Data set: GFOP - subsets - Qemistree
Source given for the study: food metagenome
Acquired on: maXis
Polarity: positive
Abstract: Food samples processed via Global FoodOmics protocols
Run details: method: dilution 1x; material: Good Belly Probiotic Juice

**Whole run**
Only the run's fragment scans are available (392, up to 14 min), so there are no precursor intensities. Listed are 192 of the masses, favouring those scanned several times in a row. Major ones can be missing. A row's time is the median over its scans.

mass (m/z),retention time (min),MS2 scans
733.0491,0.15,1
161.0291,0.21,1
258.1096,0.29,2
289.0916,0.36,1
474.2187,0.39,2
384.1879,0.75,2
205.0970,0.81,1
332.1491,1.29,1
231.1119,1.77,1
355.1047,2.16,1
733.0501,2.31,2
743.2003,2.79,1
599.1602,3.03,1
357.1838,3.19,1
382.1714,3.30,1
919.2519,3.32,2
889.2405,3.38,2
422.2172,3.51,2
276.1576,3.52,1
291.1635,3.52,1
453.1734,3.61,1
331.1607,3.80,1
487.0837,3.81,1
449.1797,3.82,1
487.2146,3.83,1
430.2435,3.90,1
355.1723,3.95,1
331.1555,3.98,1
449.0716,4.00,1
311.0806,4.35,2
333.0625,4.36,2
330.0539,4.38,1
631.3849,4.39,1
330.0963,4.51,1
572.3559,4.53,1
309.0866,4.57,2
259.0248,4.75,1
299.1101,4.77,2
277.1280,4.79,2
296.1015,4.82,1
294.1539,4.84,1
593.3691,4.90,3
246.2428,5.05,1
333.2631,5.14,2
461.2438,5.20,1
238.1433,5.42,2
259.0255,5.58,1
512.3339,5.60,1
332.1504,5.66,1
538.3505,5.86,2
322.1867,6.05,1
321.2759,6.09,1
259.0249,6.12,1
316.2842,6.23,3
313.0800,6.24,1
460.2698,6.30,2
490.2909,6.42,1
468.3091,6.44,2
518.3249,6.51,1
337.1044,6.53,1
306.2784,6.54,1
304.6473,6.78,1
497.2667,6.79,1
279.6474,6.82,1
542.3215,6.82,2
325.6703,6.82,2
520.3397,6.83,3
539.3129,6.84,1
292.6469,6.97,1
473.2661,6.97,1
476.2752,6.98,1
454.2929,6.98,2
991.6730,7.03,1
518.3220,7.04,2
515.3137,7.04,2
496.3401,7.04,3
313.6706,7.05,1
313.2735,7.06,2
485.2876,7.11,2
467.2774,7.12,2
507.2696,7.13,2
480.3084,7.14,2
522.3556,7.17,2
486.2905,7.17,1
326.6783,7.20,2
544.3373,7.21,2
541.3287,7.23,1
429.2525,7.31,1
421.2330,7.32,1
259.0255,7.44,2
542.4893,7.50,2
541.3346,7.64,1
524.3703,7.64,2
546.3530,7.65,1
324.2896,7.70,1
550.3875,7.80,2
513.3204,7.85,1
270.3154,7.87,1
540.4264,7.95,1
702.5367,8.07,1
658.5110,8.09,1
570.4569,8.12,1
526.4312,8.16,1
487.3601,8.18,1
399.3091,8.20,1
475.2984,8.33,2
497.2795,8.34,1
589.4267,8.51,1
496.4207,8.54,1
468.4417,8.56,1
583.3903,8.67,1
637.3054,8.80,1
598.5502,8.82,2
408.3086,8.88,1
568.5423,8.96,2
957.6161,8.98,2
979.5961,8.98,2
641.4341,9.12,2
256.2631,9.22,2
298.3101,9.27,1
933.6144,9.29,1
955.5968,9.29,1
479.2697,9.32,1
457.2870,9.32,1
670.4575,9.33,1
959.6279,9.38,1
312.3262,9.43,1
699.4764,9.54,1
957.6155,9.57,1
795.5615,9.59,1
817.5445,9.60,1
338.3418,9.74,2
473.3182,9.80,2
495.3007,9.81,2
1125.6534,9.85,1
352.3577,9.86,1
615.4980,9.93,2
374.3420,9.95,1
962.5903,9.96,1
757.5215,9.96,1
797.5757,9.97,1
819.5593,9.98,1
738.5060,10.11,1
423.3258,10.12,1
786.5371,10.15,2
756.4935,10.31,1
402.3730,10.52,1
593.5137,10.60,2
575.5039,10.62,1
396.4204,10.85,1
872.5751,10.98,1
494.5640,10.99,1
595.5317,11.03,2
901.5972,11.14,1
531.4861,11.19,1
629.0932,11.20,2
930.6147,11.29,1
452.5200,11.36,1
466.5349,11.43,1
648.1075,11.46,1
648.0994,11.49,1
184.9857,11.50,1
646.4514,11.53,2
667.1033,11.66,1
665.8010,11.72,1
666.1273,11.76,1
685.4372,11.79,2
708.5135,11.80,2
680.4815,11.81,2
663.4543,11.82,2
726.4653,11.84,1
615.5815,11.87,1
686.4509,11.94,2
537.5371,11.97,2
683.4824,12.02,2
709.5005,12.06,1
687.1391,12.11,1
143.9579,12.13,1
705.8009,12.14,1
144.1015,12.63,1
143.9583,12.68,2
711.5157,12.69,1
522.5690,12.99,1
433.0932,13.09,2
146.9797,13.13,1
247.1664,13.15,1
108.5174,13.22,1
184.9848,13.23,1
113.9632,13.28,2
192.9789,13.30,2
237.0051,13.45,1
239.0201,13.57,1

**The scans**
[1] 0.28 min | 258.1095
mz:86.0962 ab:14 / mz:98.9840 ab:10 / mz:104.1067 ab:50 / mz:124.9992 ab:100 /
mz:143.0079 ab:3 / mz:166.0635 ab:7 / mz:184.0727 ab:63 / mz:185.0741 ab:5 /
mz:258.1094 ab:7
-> Neutral formula C8H20NO6P ([M+H]+); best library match Glycero-3-phosphocholine, SMILES C[N+](C)(C)CCOP(=O)([O-])OCC(O)CO.
Fragment ions:
m/z 258.1094 C8H21NO6P+ precursor
m/z 184.0727 C5H15NO4P+ phosphocholine head group
m/z 124.9992 C2H6O4P+ loss of C6H15NO2
m/z 104.1067 C5H14NO+ choline
m/z 98.9840 H4O4P+ loss of C8H17NO2
m/z 86.0962 C5H12N+ loss of C3H9O6P

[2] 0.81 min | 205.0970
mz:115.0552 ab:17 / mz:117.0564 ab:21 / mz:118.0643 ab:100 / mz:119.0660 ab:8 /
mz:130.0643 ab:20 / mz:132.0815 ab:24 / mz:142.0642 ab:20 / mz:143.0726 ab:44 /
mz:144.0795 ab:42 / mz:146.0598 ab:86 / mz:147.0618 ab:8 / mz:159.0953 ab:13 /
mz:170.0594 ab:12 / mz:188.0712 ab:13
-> Tryptophan, C11H12N2O2, [M+H]+, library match (level 2). SMILES NC(Cc1c[nH]c2ccccc12)C(=O)O.
Fragment ions:
m/z 188.0712 C11H10NO2+ loss of NH3
m/z 170.0594 C11H8NO+ loss of H2O + NH3
m/z 146.0598 C9H8NO+ loss of C2H5NO
m/z 144.0795 C10H10N+ loss of CH3NO2
m/z 143.0726 C10H9N+•
m/z 142.0642 C10H8N+ loss of CH5NO2
m/z 130.0643 C9H8N+ indolylmethyl (quinolinium)
m/z 118.0643 C8H8N+ (*c1c[nH]c2ccccc12)
m/z 117.0564 C8H7N+•

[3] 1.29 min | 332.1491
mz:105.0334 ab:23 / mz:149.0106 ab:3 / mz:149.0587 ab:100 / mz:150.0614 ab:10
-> [M+NH4]+ of C18H18O5; probably Diethylene glycol dibenzoate, O=C(OCCOCCOC(=O)c1ccccc1)c1ccccc1 or a near isomer. Confidence 0.89.
Candidates for C18H18O5 [M+NH4]+, with the chance of each:
Diethylene glycol dibenzoate, O=C(OCCOCCOC(=O)c1ccccc1)c1ccccc1 (49%)
other (51%)
Fragment ions:
m/z 149.0587 C9H9O2+ loss of C9H13NO3
m/z 105.0334 C7H5O+

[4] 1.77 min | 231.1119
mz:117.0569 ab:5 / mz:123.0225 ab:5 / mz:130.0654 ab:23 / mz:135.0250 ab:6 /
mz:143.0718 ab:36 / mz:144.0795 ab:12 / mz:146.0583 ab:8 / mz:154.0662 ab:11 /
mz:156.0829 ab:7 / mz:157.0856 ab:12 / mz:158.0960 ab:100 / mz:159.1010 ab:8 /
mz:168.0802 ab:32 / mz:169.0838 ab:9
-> Tetrahydroharman-3-carboxylic acid, C13H14N2O2, [M+H]+, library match (level 2). SMILES CC1NC(C(=O)O)Cc2c1[nH]c1ccccc21.
Fragment ions:
m/z 168.0802 C12H10N+ loss of CH5NO2
m/z 158.0960 C11H12N+ loss of C2H3NO2
m/z 144.0795 C10H10N+ loss of C3H5NO2
m/z 143.0718 C10H9N+•
m/z 130.0654 C9H8N+ indolylmethyl (quinolinium)

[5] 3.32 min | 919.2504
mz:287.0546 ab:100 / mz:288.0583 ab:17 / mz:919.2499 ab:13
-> [M]+ of C42H47O23; a weak lead is COc1cc(C=CC(=O)OCC2OC(Oc3cc4c(OC5OC(CO)C(O)C(O)C5O)cc(O)cc4[o+]c3-c3ccc(O)c(O)c3)C(OC3OCC(O)C(O)C3O)C(O)C2O)ccc1O or something close to it. Confidence 0.52.
Candidates for C42H47O23 [M]+, with the chance of each:
COc1cc(C=CC(=O)OCC2OC(Oc3cc4c(OC5OC(CO)C(O)C(O)C5O)cc(O)cc4[o+]c3-c3ccc(O)c(O)c3)C(OC3OCC(O)C(O)C3O)C(O)C2O)ccc1O (14%)
COc1cc(C=CC(=O)OCC2OC(OCC3OC(Oc4cc5c(O)cc(O)cc5[o+]c4-c4ccc(O)c(O)c4)C(OCC4OC(O)C(O)C4O)C(O)C3O)C(O)C(O)C2O)ccc1O (8%)
Cyanidin 3-xylosyl(feruloylglucosyl)galactoside, COc1cc(C=CC(=O)OCC2OC(OCC3OC(Oc4cc5c(O)cc(O)cc5[o+]c4-c4ccc(O)c(O)c4)C(OC4OCC(O)C(O)C4O)C(O)C3O)C(O)C(O)C2O)ccc1O (7%)
other (71%)
Fragment ions:
m/z 919.2499 C42H47O23+ precursor
m/z 287.0546 C15H11O6+

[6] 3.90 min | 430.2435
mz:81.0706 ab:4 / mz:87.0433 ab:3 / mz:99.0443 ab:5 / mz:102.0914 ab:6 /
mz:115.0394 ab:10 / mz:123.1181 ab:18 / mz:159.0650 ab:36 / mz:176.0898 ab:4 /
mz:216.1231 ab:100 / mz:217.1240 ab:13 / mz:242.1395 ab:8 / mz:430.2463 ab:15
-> Likely COC(=O)CCC(=O)OCCN1C(C)(C)CC(OC(=O)CCC(=O)OC)CC1(C)C (C21H35NO8, [M+H]+). Confidence 0.78. Class: Carboxylic acids and derivatives.
Candidates for C21H35NO8 [M+H]+, with the chance of each:
COC(=O)CCC(=O)OCCN1C(C)(C)CC(OC(=O)CCC(=O)OC)CC1(C)C (78%)
other (22%)
Fragment ions:
m/z 430.2463 C21H36NO8+ precursor
m/z 242.1395 C12H20NO4+ loss of C9H16O4
m/z 216.1231 C10H18NO4+
m/z 159.0650 C7H11O4+ (*CCOC(=O)CCC(=O)OC)
m/z 115.0394 C5H7O3+ (*C(=O)CCC(=O)OC)
m/z 102.0914 C5H12NO+
m/z 99.0443 C5H7O2+
m/z 81.0706 C6H9+

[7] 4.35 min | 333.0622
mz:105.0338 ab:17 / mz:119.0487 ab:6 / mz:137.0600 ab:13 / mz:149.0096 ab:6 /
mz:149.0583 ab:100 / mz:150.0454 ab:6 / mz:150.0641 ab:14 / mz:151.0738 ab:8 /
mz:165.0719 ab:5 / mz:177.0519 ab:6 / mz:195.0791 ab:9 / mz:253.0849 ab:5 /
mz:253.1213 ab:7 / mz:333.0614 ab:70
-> Likely Sulfadimethoxine, COc1cc(NS(=O)(=O)c2ccc(N)cc2)nc(OC)n1 (C12H14N4O4S, [M+Na]+). Confidence 0.74. Class: Benzene and substituted derivatives. This ion alone may not settle the call.
Fragment ions:
m/z 333.0614 C12H14N4NaO4S+ precursor
m/z 177.0519 C8H10NaO3+ loss of C4H4N4OS
m/z 165.0719 C10H13S+ loss of C2HN4NaO4
m/z 149.0583 C7H7N3O+•
m/z 137.0600 C8H9O2+ loss of C4H5N4NaO2S
m/z 119.0487 C8H7O+
m/z 105.0338 C7H5O+

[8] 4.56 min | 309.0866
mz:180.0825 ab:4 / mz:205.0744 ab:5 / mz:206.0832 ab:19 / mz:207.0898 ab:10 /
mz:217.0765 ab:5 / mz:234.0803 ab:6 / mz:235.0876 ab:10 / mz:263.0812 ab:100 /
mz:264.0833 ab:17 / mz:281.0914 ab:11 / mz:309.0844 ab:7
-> Likely Flazin, O=C(O)c1cc2c([nH]c3ccccc32)c(-c2ccc(CO)o2)n1 (C17H12N2O4, [M+H]+). Confidence 0.81.
Candidates for C17H12N2O4 [M+H]+, with the chance of each:
Flazin, O=C(O)c1cc2c([nH]c3ccccc32)c(-c2ccc(CO)o2)n1 (81%)
other (19%)
Fragment ions:
m/z 309.0844 C17H13N2O4+ precursor
m/z 281.0914 C16H13N2O3+ loss of CO
m/z 263.0812 C16H11N2O2+ loss of CH2O2
m/z 217.0765 C15H9N2+ loss of C2H4O4
m/z 206.0832 C14H10N2+•
m/z 205.0744 C14H9N2+ loss of C3H4O4

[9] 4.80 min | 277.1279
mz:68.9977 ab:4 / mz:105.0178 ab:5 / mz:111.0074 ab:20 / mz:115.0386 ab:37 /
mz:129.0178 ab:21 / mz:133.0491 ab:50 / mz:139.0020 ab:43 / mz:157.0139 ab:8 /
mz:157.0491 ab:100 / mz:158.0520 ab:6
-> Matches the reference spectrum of Triethyl citrate. Formula C12H20O7, ion [M+H]+, structure CCOC(=O)C(O)(CC(=O)OCC)CC(=O)OCC.
Fragment ions:
m/z 157.0491 C7H9O4+ loss of C5H12O3
m/z 133.0491 C5H9O4+ loss of C7H12O3
m/z 129.0178 C5H5O4+ loss of C7H16O3
m/z 115.0386 C5H7O3+ loss of C7H14O4
m/z 111.0074 C5H3O3+
m/z 105.0178 C3H5O4+ loss of C9H16O3

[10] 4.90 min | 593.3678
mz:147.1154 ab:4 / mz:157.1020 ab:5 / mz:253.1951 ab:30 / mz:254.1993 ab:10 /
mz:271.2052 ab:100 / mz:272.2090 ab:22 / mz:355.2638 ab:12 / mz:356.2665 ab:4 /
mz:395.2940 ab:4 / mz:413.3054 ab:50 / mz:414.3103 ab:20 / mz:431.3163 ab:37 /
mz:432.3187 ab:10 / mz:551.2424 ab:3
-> [M+H]+ of C33H52O9; a weak lead is CC1C2C(CC3C4CC=C5CC(O)CCC5(C)C4CCC32C)OC12CCC(C)(COC1OC(CO)C(O)C(O)C1O)O2 or something close to it. Confidence 0.50.
Fragment ions:
m/z 431.3163 C27H43O4+ loss of C6H10O5
m/z 413.3054 C27H41O3+ loss of C6H12O6
m/z 395.2940 C27H39O2+ loss of C6H14O7
m/z 355.2638 C24H35O2+
m/z 271.2052 C19H27O+
m/z 253.1951 C19H25+

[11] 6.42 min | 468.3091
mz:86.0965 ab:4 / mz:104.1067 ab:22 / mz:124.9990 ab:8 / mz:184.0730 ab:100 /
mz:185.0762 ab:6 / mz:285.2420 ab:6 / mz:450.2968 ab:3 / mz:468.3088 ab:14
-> Fragments are those of a lysophosphatidylcholine. Mass fits LPC 14:0, C22H46NO7P, as [M+H]+.
Fragment ions:
m/z 468.3088 C22H47NO7P+ precursor
m/z 285.2420 C17H33O3+ loss of C5H14NO4P
m/z 184.0730 C5H15NO4P+
m/z 124.9990 C2H6O4P+
m/z 104.1067 C5H14NO+
m/z 86.0965 C5H12N+

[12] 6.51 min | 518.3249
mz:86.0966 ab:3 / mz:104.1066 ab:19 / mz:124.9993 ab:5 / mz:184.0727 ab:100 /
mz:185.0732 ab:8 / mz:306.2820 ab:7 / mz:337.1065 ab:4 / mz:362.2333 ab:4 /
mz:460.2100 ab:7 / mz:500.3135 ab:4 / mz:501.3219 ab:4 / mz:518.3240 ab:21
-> Lipid: LPC 18:3 (C26H48NO7P, [M+H]+).
Fragment ions:
m/z 518.3240 C26H49NO7P+ precursor
m/z 500.3135 C26H47NO6P+ loss of H2O
m/z 184.0727 C5H15NO4P+
m/z 124.9993 C2H6O4P+
m/z 104.1066 C5H14NO+

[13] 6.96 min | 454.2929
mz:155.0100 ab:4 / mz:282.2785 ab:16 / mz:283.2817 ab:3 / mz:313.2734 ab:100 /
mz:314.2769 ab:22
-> Level 3: LPE 16:0 | C21H44NO7P | [M+H]+.
Fragment ions:
m/z 313.2734 C19H37O3+ loss of C2H8NO4P
m/z 282.2785 C18H36NO+ loss of C3H9O6P
m/z 155.0100 C3H8O5P+

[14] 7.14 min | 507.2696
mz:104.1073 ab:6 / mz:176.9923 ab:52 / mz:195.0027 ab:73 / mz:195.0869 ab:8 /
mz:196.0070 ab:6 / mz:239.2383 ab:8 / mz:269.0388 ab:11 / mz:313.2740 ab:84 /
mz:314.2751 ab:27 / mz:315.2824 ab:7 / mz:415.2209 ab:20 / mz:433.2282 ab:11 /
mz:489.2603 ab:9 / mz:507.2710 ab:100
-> Probably LPG 16:0, C22H45O9P, as [M+Na]+. Confidence 0.89.
Fragment ions:
m/z 507.2710 C22H45NaO9P+ precursor
m/z 489.2603 C22H43NaO8P+ loss of H2O
m/z 313.2740 C19H37O3+ loss of C3H8NaO6P
m/z 195.0869 C7H15O6+
m/z 195.0027 C3H9NaO6P+
m/z 176.9923 C3H7NaO5P+

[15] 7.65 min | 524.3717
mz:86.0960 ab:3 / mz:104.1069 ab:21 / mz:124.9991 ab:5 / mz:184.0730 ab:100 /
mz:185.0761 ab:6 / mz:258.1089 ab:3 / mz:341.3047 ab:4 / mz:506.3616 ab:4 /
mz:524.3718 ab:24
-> LPC 18:0, C26H54NO7P, [M+H]+; lysophosphatidylcholine by its class-specific fragments.
Fragment ions:
m/z 524.3718 C26H55NO7P+ precursor
m/z 506.3616 C26H53NO6P+ loss of H2O
m/z 341.3047 C21H41O3+ loss of C5H14NO4P
m/z 184.0730 C5H15NO4P+
m/z 124.9991 C2H6O4P+
m/z 104.1069 C5H14NO+

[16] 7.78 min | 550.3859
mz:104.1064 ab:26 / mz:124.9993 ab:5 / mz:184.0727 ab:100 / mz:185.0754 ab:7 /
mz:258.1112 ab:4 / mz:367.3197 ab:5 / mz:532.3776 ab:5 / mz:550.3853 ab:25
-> lysophosphatidylcholine; LPC 20:1; C28H56NO7P; [M+H]+.
Fragment ions:
m/z 550.3853 C28H57NO7P+ precursor
m/z 532.3776 C28H55NO6P+ loss of H2O
m/z 367.3197 C23H43O3+ loss of C5H14NO4P
m/z 184.0727 C5H15NO4P+
m/z 124.9993 C2H6O4P+
m/z 104.1064 C5H14NO+

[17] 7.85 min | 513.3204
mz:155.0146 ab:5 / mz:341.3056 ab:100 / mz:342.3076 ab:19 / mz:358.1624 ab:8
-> Probably LPG 18:0, C24H49O9P, as [M+H]+. Confidence 0.74.
Fragment ions:
m/z 341.3056 C21H41O3+ loss of C3H9O6P

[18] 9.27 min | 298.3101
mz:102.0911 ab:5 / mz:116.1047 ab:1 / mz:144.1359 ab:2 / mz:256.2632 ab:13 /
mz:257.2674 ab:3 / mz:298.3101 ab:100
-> [M+H]+ of C19H39NO; a weak lead is N-ethylheptadecanamide, CCCCCCCCCCCCCCCCC(=O)NCC or something close to it. Confidence 0.51.
Fragment ions:
m/z 298.3101 C19H40NO+ precursor
m/z 256.2632 C16H34NO+ loss of C3H6
m/z 102.0911 C5H12NO+ loss of C14H28

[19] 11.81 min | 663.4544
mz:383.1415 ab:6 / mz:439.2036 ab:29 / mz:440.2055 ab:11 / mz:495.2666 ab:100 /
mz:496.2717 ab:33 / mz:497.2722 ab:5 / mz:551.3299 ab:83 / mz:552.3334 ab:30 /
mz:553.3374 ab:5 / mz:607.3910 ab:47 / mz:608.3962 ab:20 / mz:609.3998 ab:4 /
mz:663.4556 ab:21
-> Level 2: Tris(2,4-di-tert-butylphenyl)phosphate | C42H63O4P | [M+H]+ | CC(C)(C)c1ccc(OP(=O)(Oc2ccc(C(C)(C)C)cc2C(C)(C)C)Oc2ccc(C(C)(C)C)cc2C(C)(C)C)c(C(C)(C)C)c1.
Fragment ions:
m/z 663.4556 C42H64O4P+ precursor
m/z 607.3910 C38H56O4P+ loss of C4H8
m/z 551.3299 C34H48O4P+ loss of C8H16
m/z 495.2666 C30H40O4P+ loss of C12H24
m/z 439.2036 C26H32O4P+
m/z 383.1415 C22H24O4P+

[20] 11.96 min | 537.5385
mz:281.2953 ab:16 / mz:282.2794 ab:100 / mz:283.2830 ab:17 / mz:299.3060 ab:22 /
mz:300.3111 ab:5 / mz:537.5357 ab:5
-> [M+H]+ of C34H68N2O2; a weak lead is N-[2-(hexadecanoylamino)ethyl]hexadecanamide, CCCCCCCCCCCCCCCC(=O)NCCNC(=O)CCCCCCCCCCCCCCC or something close to it. Confidence 0.68.
Fragment ions:
m/z 537.5357 C34H69N2O2+ precursor
m/z 299.3060 C18H39N2O+
m/z 282.2794 C18H36NO+
m/z 281.2953 C18H37N2+

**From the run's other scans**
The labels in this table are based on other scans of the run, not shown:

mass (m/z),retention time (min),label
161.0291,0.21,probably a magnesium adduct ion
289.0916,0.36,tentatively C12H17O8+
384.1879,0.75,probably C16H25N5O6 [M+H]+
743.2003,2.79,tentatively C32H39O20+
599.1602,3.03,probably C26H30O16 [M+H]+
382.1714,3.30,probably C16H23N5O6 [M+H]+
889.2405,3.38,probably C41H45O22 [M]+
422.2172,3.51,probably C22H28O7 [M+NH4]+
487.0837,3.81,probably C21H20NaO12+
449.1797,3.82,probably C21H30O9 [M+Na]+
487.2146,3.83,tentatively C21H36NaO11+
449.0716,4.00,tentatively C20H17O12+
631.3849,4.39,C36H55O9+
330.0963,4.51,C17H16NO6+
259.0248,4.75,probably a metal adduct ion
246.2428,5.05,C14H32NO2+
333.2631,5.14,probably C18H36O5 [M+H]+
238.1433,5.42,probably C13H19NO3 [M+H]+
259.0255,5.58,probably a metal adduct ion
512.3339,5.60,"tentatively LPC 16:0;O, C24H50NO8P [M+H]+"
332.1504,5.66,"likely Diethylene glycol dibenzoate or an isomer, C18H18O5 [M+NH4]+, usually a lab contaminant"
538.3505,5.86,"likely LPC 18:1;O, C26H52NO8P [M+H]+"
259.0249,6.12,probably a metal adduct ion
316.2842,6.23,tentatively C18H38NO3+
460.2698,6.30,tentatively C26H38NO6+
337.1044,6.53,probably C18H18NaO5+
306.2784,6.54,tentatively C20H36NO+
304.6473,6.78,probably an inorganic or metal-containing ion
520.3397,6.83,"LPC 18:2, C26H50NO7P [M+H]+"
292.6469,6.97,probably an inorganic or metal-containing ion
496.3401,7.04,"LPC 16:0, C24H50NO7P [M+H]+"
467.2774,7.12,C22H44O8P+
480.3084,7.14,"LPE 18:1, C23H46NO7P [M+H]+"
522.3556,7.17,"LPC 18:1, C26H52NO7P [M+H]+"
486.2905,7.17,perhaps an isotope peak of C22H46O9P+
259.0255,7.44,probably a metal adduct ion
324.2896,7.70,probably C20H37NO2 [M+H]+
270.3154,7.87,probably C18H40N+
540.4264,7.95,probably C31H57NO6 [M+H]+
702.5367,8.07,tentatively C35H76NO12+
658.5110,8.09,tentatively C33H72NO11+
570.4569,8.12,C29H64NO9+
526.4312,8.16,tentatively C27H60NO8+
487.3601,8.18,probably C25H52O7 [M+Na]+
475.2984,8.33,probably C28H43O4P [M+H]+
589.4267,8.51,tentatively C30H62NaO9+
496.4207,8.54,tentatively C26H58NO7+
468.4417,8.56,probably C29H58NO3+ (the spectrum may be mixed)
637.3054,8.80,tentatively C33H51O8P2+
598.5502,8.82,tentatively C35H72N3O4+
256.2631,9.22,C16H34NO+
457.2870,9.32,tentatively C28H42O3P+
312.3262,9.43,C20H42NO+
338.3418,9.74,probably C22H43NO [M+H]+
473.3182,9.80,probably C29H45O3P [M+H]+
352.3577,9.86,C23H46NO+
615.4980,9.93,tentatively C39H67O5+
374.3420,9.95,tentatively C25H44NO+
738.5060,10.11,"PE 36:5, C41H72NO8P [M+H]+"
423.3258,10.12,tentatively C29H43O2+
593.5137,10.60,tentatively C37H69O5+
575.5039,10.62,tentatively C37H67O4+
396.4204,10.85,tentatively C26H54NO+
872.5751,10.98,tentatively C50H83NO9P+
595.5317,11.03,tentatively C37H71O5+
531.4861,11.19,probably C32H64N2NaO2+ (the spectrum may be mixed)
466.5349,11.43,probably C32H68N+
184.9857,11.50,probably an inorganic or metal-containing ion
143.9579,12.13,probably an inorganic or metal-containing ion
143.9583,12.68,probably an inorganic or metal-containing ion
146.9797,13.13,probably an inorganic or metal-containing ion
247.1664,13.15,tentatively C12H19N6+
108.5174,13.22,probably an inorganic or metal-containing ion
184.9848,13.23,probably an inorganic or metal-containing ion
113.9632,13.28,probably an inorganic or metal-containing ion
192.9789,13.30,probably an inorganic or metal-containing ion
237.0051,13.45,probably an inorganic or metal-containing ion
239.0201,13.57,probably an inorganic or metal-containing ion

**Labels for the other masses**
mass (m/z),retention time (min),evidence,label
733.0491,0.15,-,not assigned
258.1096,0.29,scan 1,"putatively Glycero-3-phosphocholine, C8H20NO6P [M+H]+"
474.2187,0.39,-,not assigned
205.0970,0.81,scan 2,"putatively Tryptophan, C11H12N2O2 [M+H]+"
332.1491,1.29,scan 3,"likely Diethylene glycol dibenzoate or an isomer, C18H18O5 [M+NH4]+, usually a lab contaminant"
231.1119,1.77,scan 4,"putatively Tetrahydroharman-3-carboxylic acid, C13H14N2O2 [M+H]+"
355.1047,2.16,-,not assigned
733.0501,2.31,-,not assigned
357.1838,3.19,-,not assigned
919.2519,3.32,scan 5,"tentatively COc1cc(C=CC(=O)OCC2OC(Oc3cc4c(OC5OC(CO)C(O)C(O)C5O)cc(O)cc4[o+]c3-c3ccc(O)c(O)c3)C(OC3OCC(O)C(O)C3O)C(O)C2O)ccc1O or an isomer, C42H47O23 [M]+"
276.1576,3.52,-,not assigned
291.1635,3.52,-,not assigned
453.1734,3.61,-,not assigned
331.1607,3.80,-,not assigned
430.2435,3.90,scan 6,"likely COC(=O)CCC(=O)OCCN1C(C)(C)CC(OC(=O)CCC(=O)OC)CC1(C)C, C21H35NO8 [M+H]+, usually a lab contaminant"
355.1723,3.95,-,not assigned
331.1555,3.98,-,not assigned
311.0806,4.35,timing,"probably [M+H]+ of the molecule that gives 333.0625 (likely Sulfadimethoxine), often an added standard"
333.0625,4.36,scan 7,"likely Sulfadimethoxine, C12H14N4O4S [M+Na]+, often an added standard"
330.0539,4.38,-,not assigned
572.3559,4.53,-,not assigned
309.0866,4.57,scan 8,"likely Flazin, C17H12N2O4 [M+H]+"
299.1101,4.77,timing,"probably [M+Na]+ of the molecule that gives 277.1280 (putatively Triethyl citrate), usually a lab contaminant"
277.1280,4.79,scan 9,"putatively Triethyl citrate, C12H20O7 [M+H]+, usually a lab contaminant"
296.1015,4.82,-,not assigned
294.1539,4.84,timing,"probably [M+NH4]+ of the molecule that gives 277.1280 (putatively Triethyl citrate), usually a lab contaminant"
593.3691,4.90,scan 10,"tentatively CC1C2C(CC3C4CC=C5CC(O)CCC5(C)C4CCC32C)OC12CCC(C)(COC1OC(CO)C(O)C(O)C1O)O2 or an isomer, C33H52O9 [M+H]+"
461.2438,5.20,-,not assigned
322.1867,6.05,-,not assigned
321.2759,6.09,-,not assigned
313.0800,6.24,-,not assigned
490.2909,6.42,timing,probably [M+Na]+ of the molecule that gives 468.3091 (LPC 14:0)
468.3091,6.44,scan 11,"LPC 14:0, C22H46NO7P [M+H]+"
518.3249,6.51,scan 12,"LPC 18:3, C26H48NO7P [M+H]+"
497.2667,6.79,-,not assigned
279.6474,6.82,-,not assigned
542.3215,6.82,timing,probably [M+Na]+ of the molecule that gives 520.3397 (LPC 18:2)
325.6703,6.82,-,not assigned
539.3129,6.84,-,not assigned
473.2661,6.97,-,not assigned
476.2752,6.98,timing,probably [M+Na]+ of the molecule that gives 454.2929 (LPE 16:0)
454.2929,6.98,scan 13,"LPE 16:0, C21H44NO7P [M+H]+"
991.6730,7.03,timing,probably [2M+H]+ of the molecule that gives 496.3401 (LPC 16:0)
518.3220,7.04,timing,probably [M+Na]+ of the molecule that gives 496.3401 (LPC 16:0)
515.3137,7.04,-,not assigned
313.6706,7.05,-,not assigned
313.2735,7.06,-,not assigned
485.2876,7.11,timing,probably [M+H]+ of the molecule that gives 507.2696 (likely LPG 16:0)
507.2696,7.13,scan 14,"likely LPG 16:0, C22H45O9P [M+Na]+"
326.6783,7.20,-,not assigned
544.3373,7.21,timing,probably [M+Na]+ of the molecule that gives 522.3556 (LPC 18:1)
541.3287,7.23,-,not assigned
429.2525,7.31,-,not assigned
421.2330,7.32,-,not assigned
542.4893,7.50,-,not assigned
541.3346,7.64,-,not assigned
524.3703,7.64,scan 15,"LPC 18:0, C26H54NO7P [M+H]+"
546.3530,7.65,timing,probably [M+Na]+ of the molecule that gives 524.3703 (LPC 18:0)
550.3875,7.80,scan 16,"LPC 20:1, C28H56NO7P [M+H]+"
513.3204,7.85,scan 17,"likely LPG 18:0, C24H49O9P [M+H]+"
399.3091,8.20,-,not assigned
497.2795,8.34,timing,probably [M+Na]+ of the molecule that gives 475.2984 (C28H43O4P)
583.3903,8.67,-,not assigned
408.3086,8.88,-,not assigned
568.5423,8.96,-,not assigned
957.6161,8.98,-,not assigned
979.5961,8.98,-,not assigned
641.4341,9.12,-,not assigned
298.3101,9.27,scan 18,"tentatively N-ethylheptadecanamide or an isomer, C19H39NO [M+H]+, usually a lab contaminant"
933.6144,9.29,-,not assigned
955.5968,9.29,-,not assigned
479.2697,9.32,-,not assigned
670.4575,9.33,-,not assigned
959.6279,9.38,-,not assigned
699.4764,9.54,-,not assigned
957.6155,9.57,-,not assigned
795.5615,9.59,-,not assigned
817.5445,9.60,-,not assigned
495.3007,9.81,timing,probably [M+Na]+ of the molecule that gives 473.3182 (C29H45O3P)
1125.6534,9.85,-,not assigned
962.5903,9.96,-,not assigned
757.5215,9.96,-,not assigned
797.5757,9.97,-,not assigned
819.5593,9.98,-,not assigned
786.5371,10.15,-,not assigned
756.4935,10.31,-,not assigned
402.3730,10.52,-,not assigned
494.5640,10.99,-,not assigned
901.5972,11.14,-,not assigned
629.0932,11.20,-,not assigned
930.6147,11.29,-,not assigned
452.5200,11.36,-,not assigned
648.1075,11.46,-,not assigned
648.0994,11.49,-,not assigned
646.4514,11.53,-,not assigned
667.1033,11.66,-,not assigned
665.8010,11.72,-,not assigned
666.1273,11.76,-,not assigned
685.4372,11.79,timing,"probably [M+Na]+ of the molecule that gives 663.4543 (putatively Tris(2,4-di-tert-butylphenyl)phosphate), usually a lab contaminant"
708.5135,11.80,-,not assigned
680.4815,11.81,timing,"probably [M+NH4]+ of the molecule that gives 663.4543 (putatively Tris(2,4-di-tert-butylphenyl)phosphate), usually a lab contaminant"
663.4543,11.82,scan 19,"putatively Tris(2,4-di-tert-butylphenyl)phosphate, C42H63O4P [M+H]+, usually a lab contaminant"
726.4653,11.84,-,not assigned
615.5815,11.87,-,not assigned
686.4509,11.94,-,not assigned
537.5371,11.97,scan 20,"tentatively N-[2-(hexadecanoylamino)ethyl]hexadecanamide or an isomer, C34H68N2O2 [M+H]+, usually a lab contaminant"
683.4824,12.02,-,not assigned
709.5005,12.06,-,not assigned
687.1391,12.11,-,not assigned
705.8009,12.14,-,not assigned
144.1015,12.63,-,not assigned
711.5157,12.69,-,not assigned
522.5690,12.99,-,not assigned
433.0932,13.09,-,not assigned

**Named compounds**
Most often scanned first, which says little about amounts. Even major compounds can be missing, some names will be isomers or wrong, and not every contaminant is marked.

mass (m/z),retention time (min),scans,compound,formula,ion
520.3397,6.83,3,LPC 18:2,C26H50NO7P,[M+H]+
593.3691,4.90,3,tentatively CC1C2C(CC3C4CC=C5CC(O)CCC5(C)C4CCC32C)OC12CCC(C)(COC1OC(CO)C(O)C(O)C1O)O2 or an isomer,C33H52O9,[M+H]+
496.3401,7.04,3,LPC 16:0,C24H50NO7P,[M+H]+
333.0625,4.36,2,"likely Sulfadimethoxine, often an added standard",C12H14N4O4S,[M+Na]+
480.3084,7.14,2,LPE 18:1,C23H46NO7P,[M+H]+
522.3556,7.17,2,LPC 18:1,C26H52NO7P,[M+H]+
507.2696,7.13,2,likely LPG 16:0,C22H45O9P,[M+Na]+
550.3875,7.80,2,LPC 20:1,C28H56NO7P,[M+H]+
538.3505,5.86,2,likely LPC 18:1;O,C26H52NO8P,[M+H]+
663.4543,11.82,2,"putatively Tris(2,4-di-tert-butylphenyl)phosphate, usually a lab contaminant",C42H63O4P,[M+H]+
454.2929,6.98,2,LPE 16:0,C21H44NO7P,[M+H]+
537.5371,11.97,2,"tentatively N-[2-(hexadecanoylamino)ethyl]hexadecanamide or an isomer, usually a lab contaminant",C34H68N2O2,[M+H]+
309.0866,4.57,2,likely Flazin,C17H12N2O4,[M+H]+
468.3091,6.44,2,LPC 14:0,C22H46NO7P,[M+H]+
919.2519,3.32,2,tentatively COc1cc(C=CC(=O)OCC2OC(Oc3cc4c(OC5OC(CO)C(O)C(O)C5O)cc(O)cc4[o+]c3-c3ccc(O)c(O)c3)C(OC3OCC(O)C(O)C3O)C(O)C2O)ccc1O or an isomer,C42H47O23,[M]+
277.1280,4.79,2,"putatively Triethyl citrate, usually a lab contaminant",C12H20O7,[M+H]+
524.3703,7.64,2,LPC 18:0,C26H54NO7P,[M+H]+
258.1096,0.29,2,putatively Glycero-3-phosphocholine,C8H20NO6P,[M+H]+
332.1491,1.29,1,"likely Diethylene glycol dibenzoate or an isomer, usually a lab contaminant",C18H18O5,[M+NH4]+
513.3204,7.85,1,likely LPG 18:0,C24H49O9P,[M+H]+
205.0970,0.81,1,putatively Tryptophan,C11H12N2O2,[M+H]+
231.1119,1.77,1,putatively Tetrahydroharman-3-carboxylic acid,C13H14N2O2,[M+H]+
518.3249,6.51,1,LPC 18:3,C26H48NO7P,[M+H]+
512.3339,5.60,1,tentatively LPC 16:0;O,C24H50NO8P,[M+H]+
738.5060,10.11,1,PE 36:5,C41H72NO8P,[M+H]+
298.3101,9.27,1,"tentatively N-ethylheptadecanamide or an isomer, usually a lab contaminant",C19H39NO,[M+H]+
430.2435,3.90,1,"likely COC(=O)CCC(=O)OCCN1C(C)(C)CC(OC(=O)CCC(=O)OC)CC1(C)C, usually a lab contaminant",C21H35NO8,[M+H]+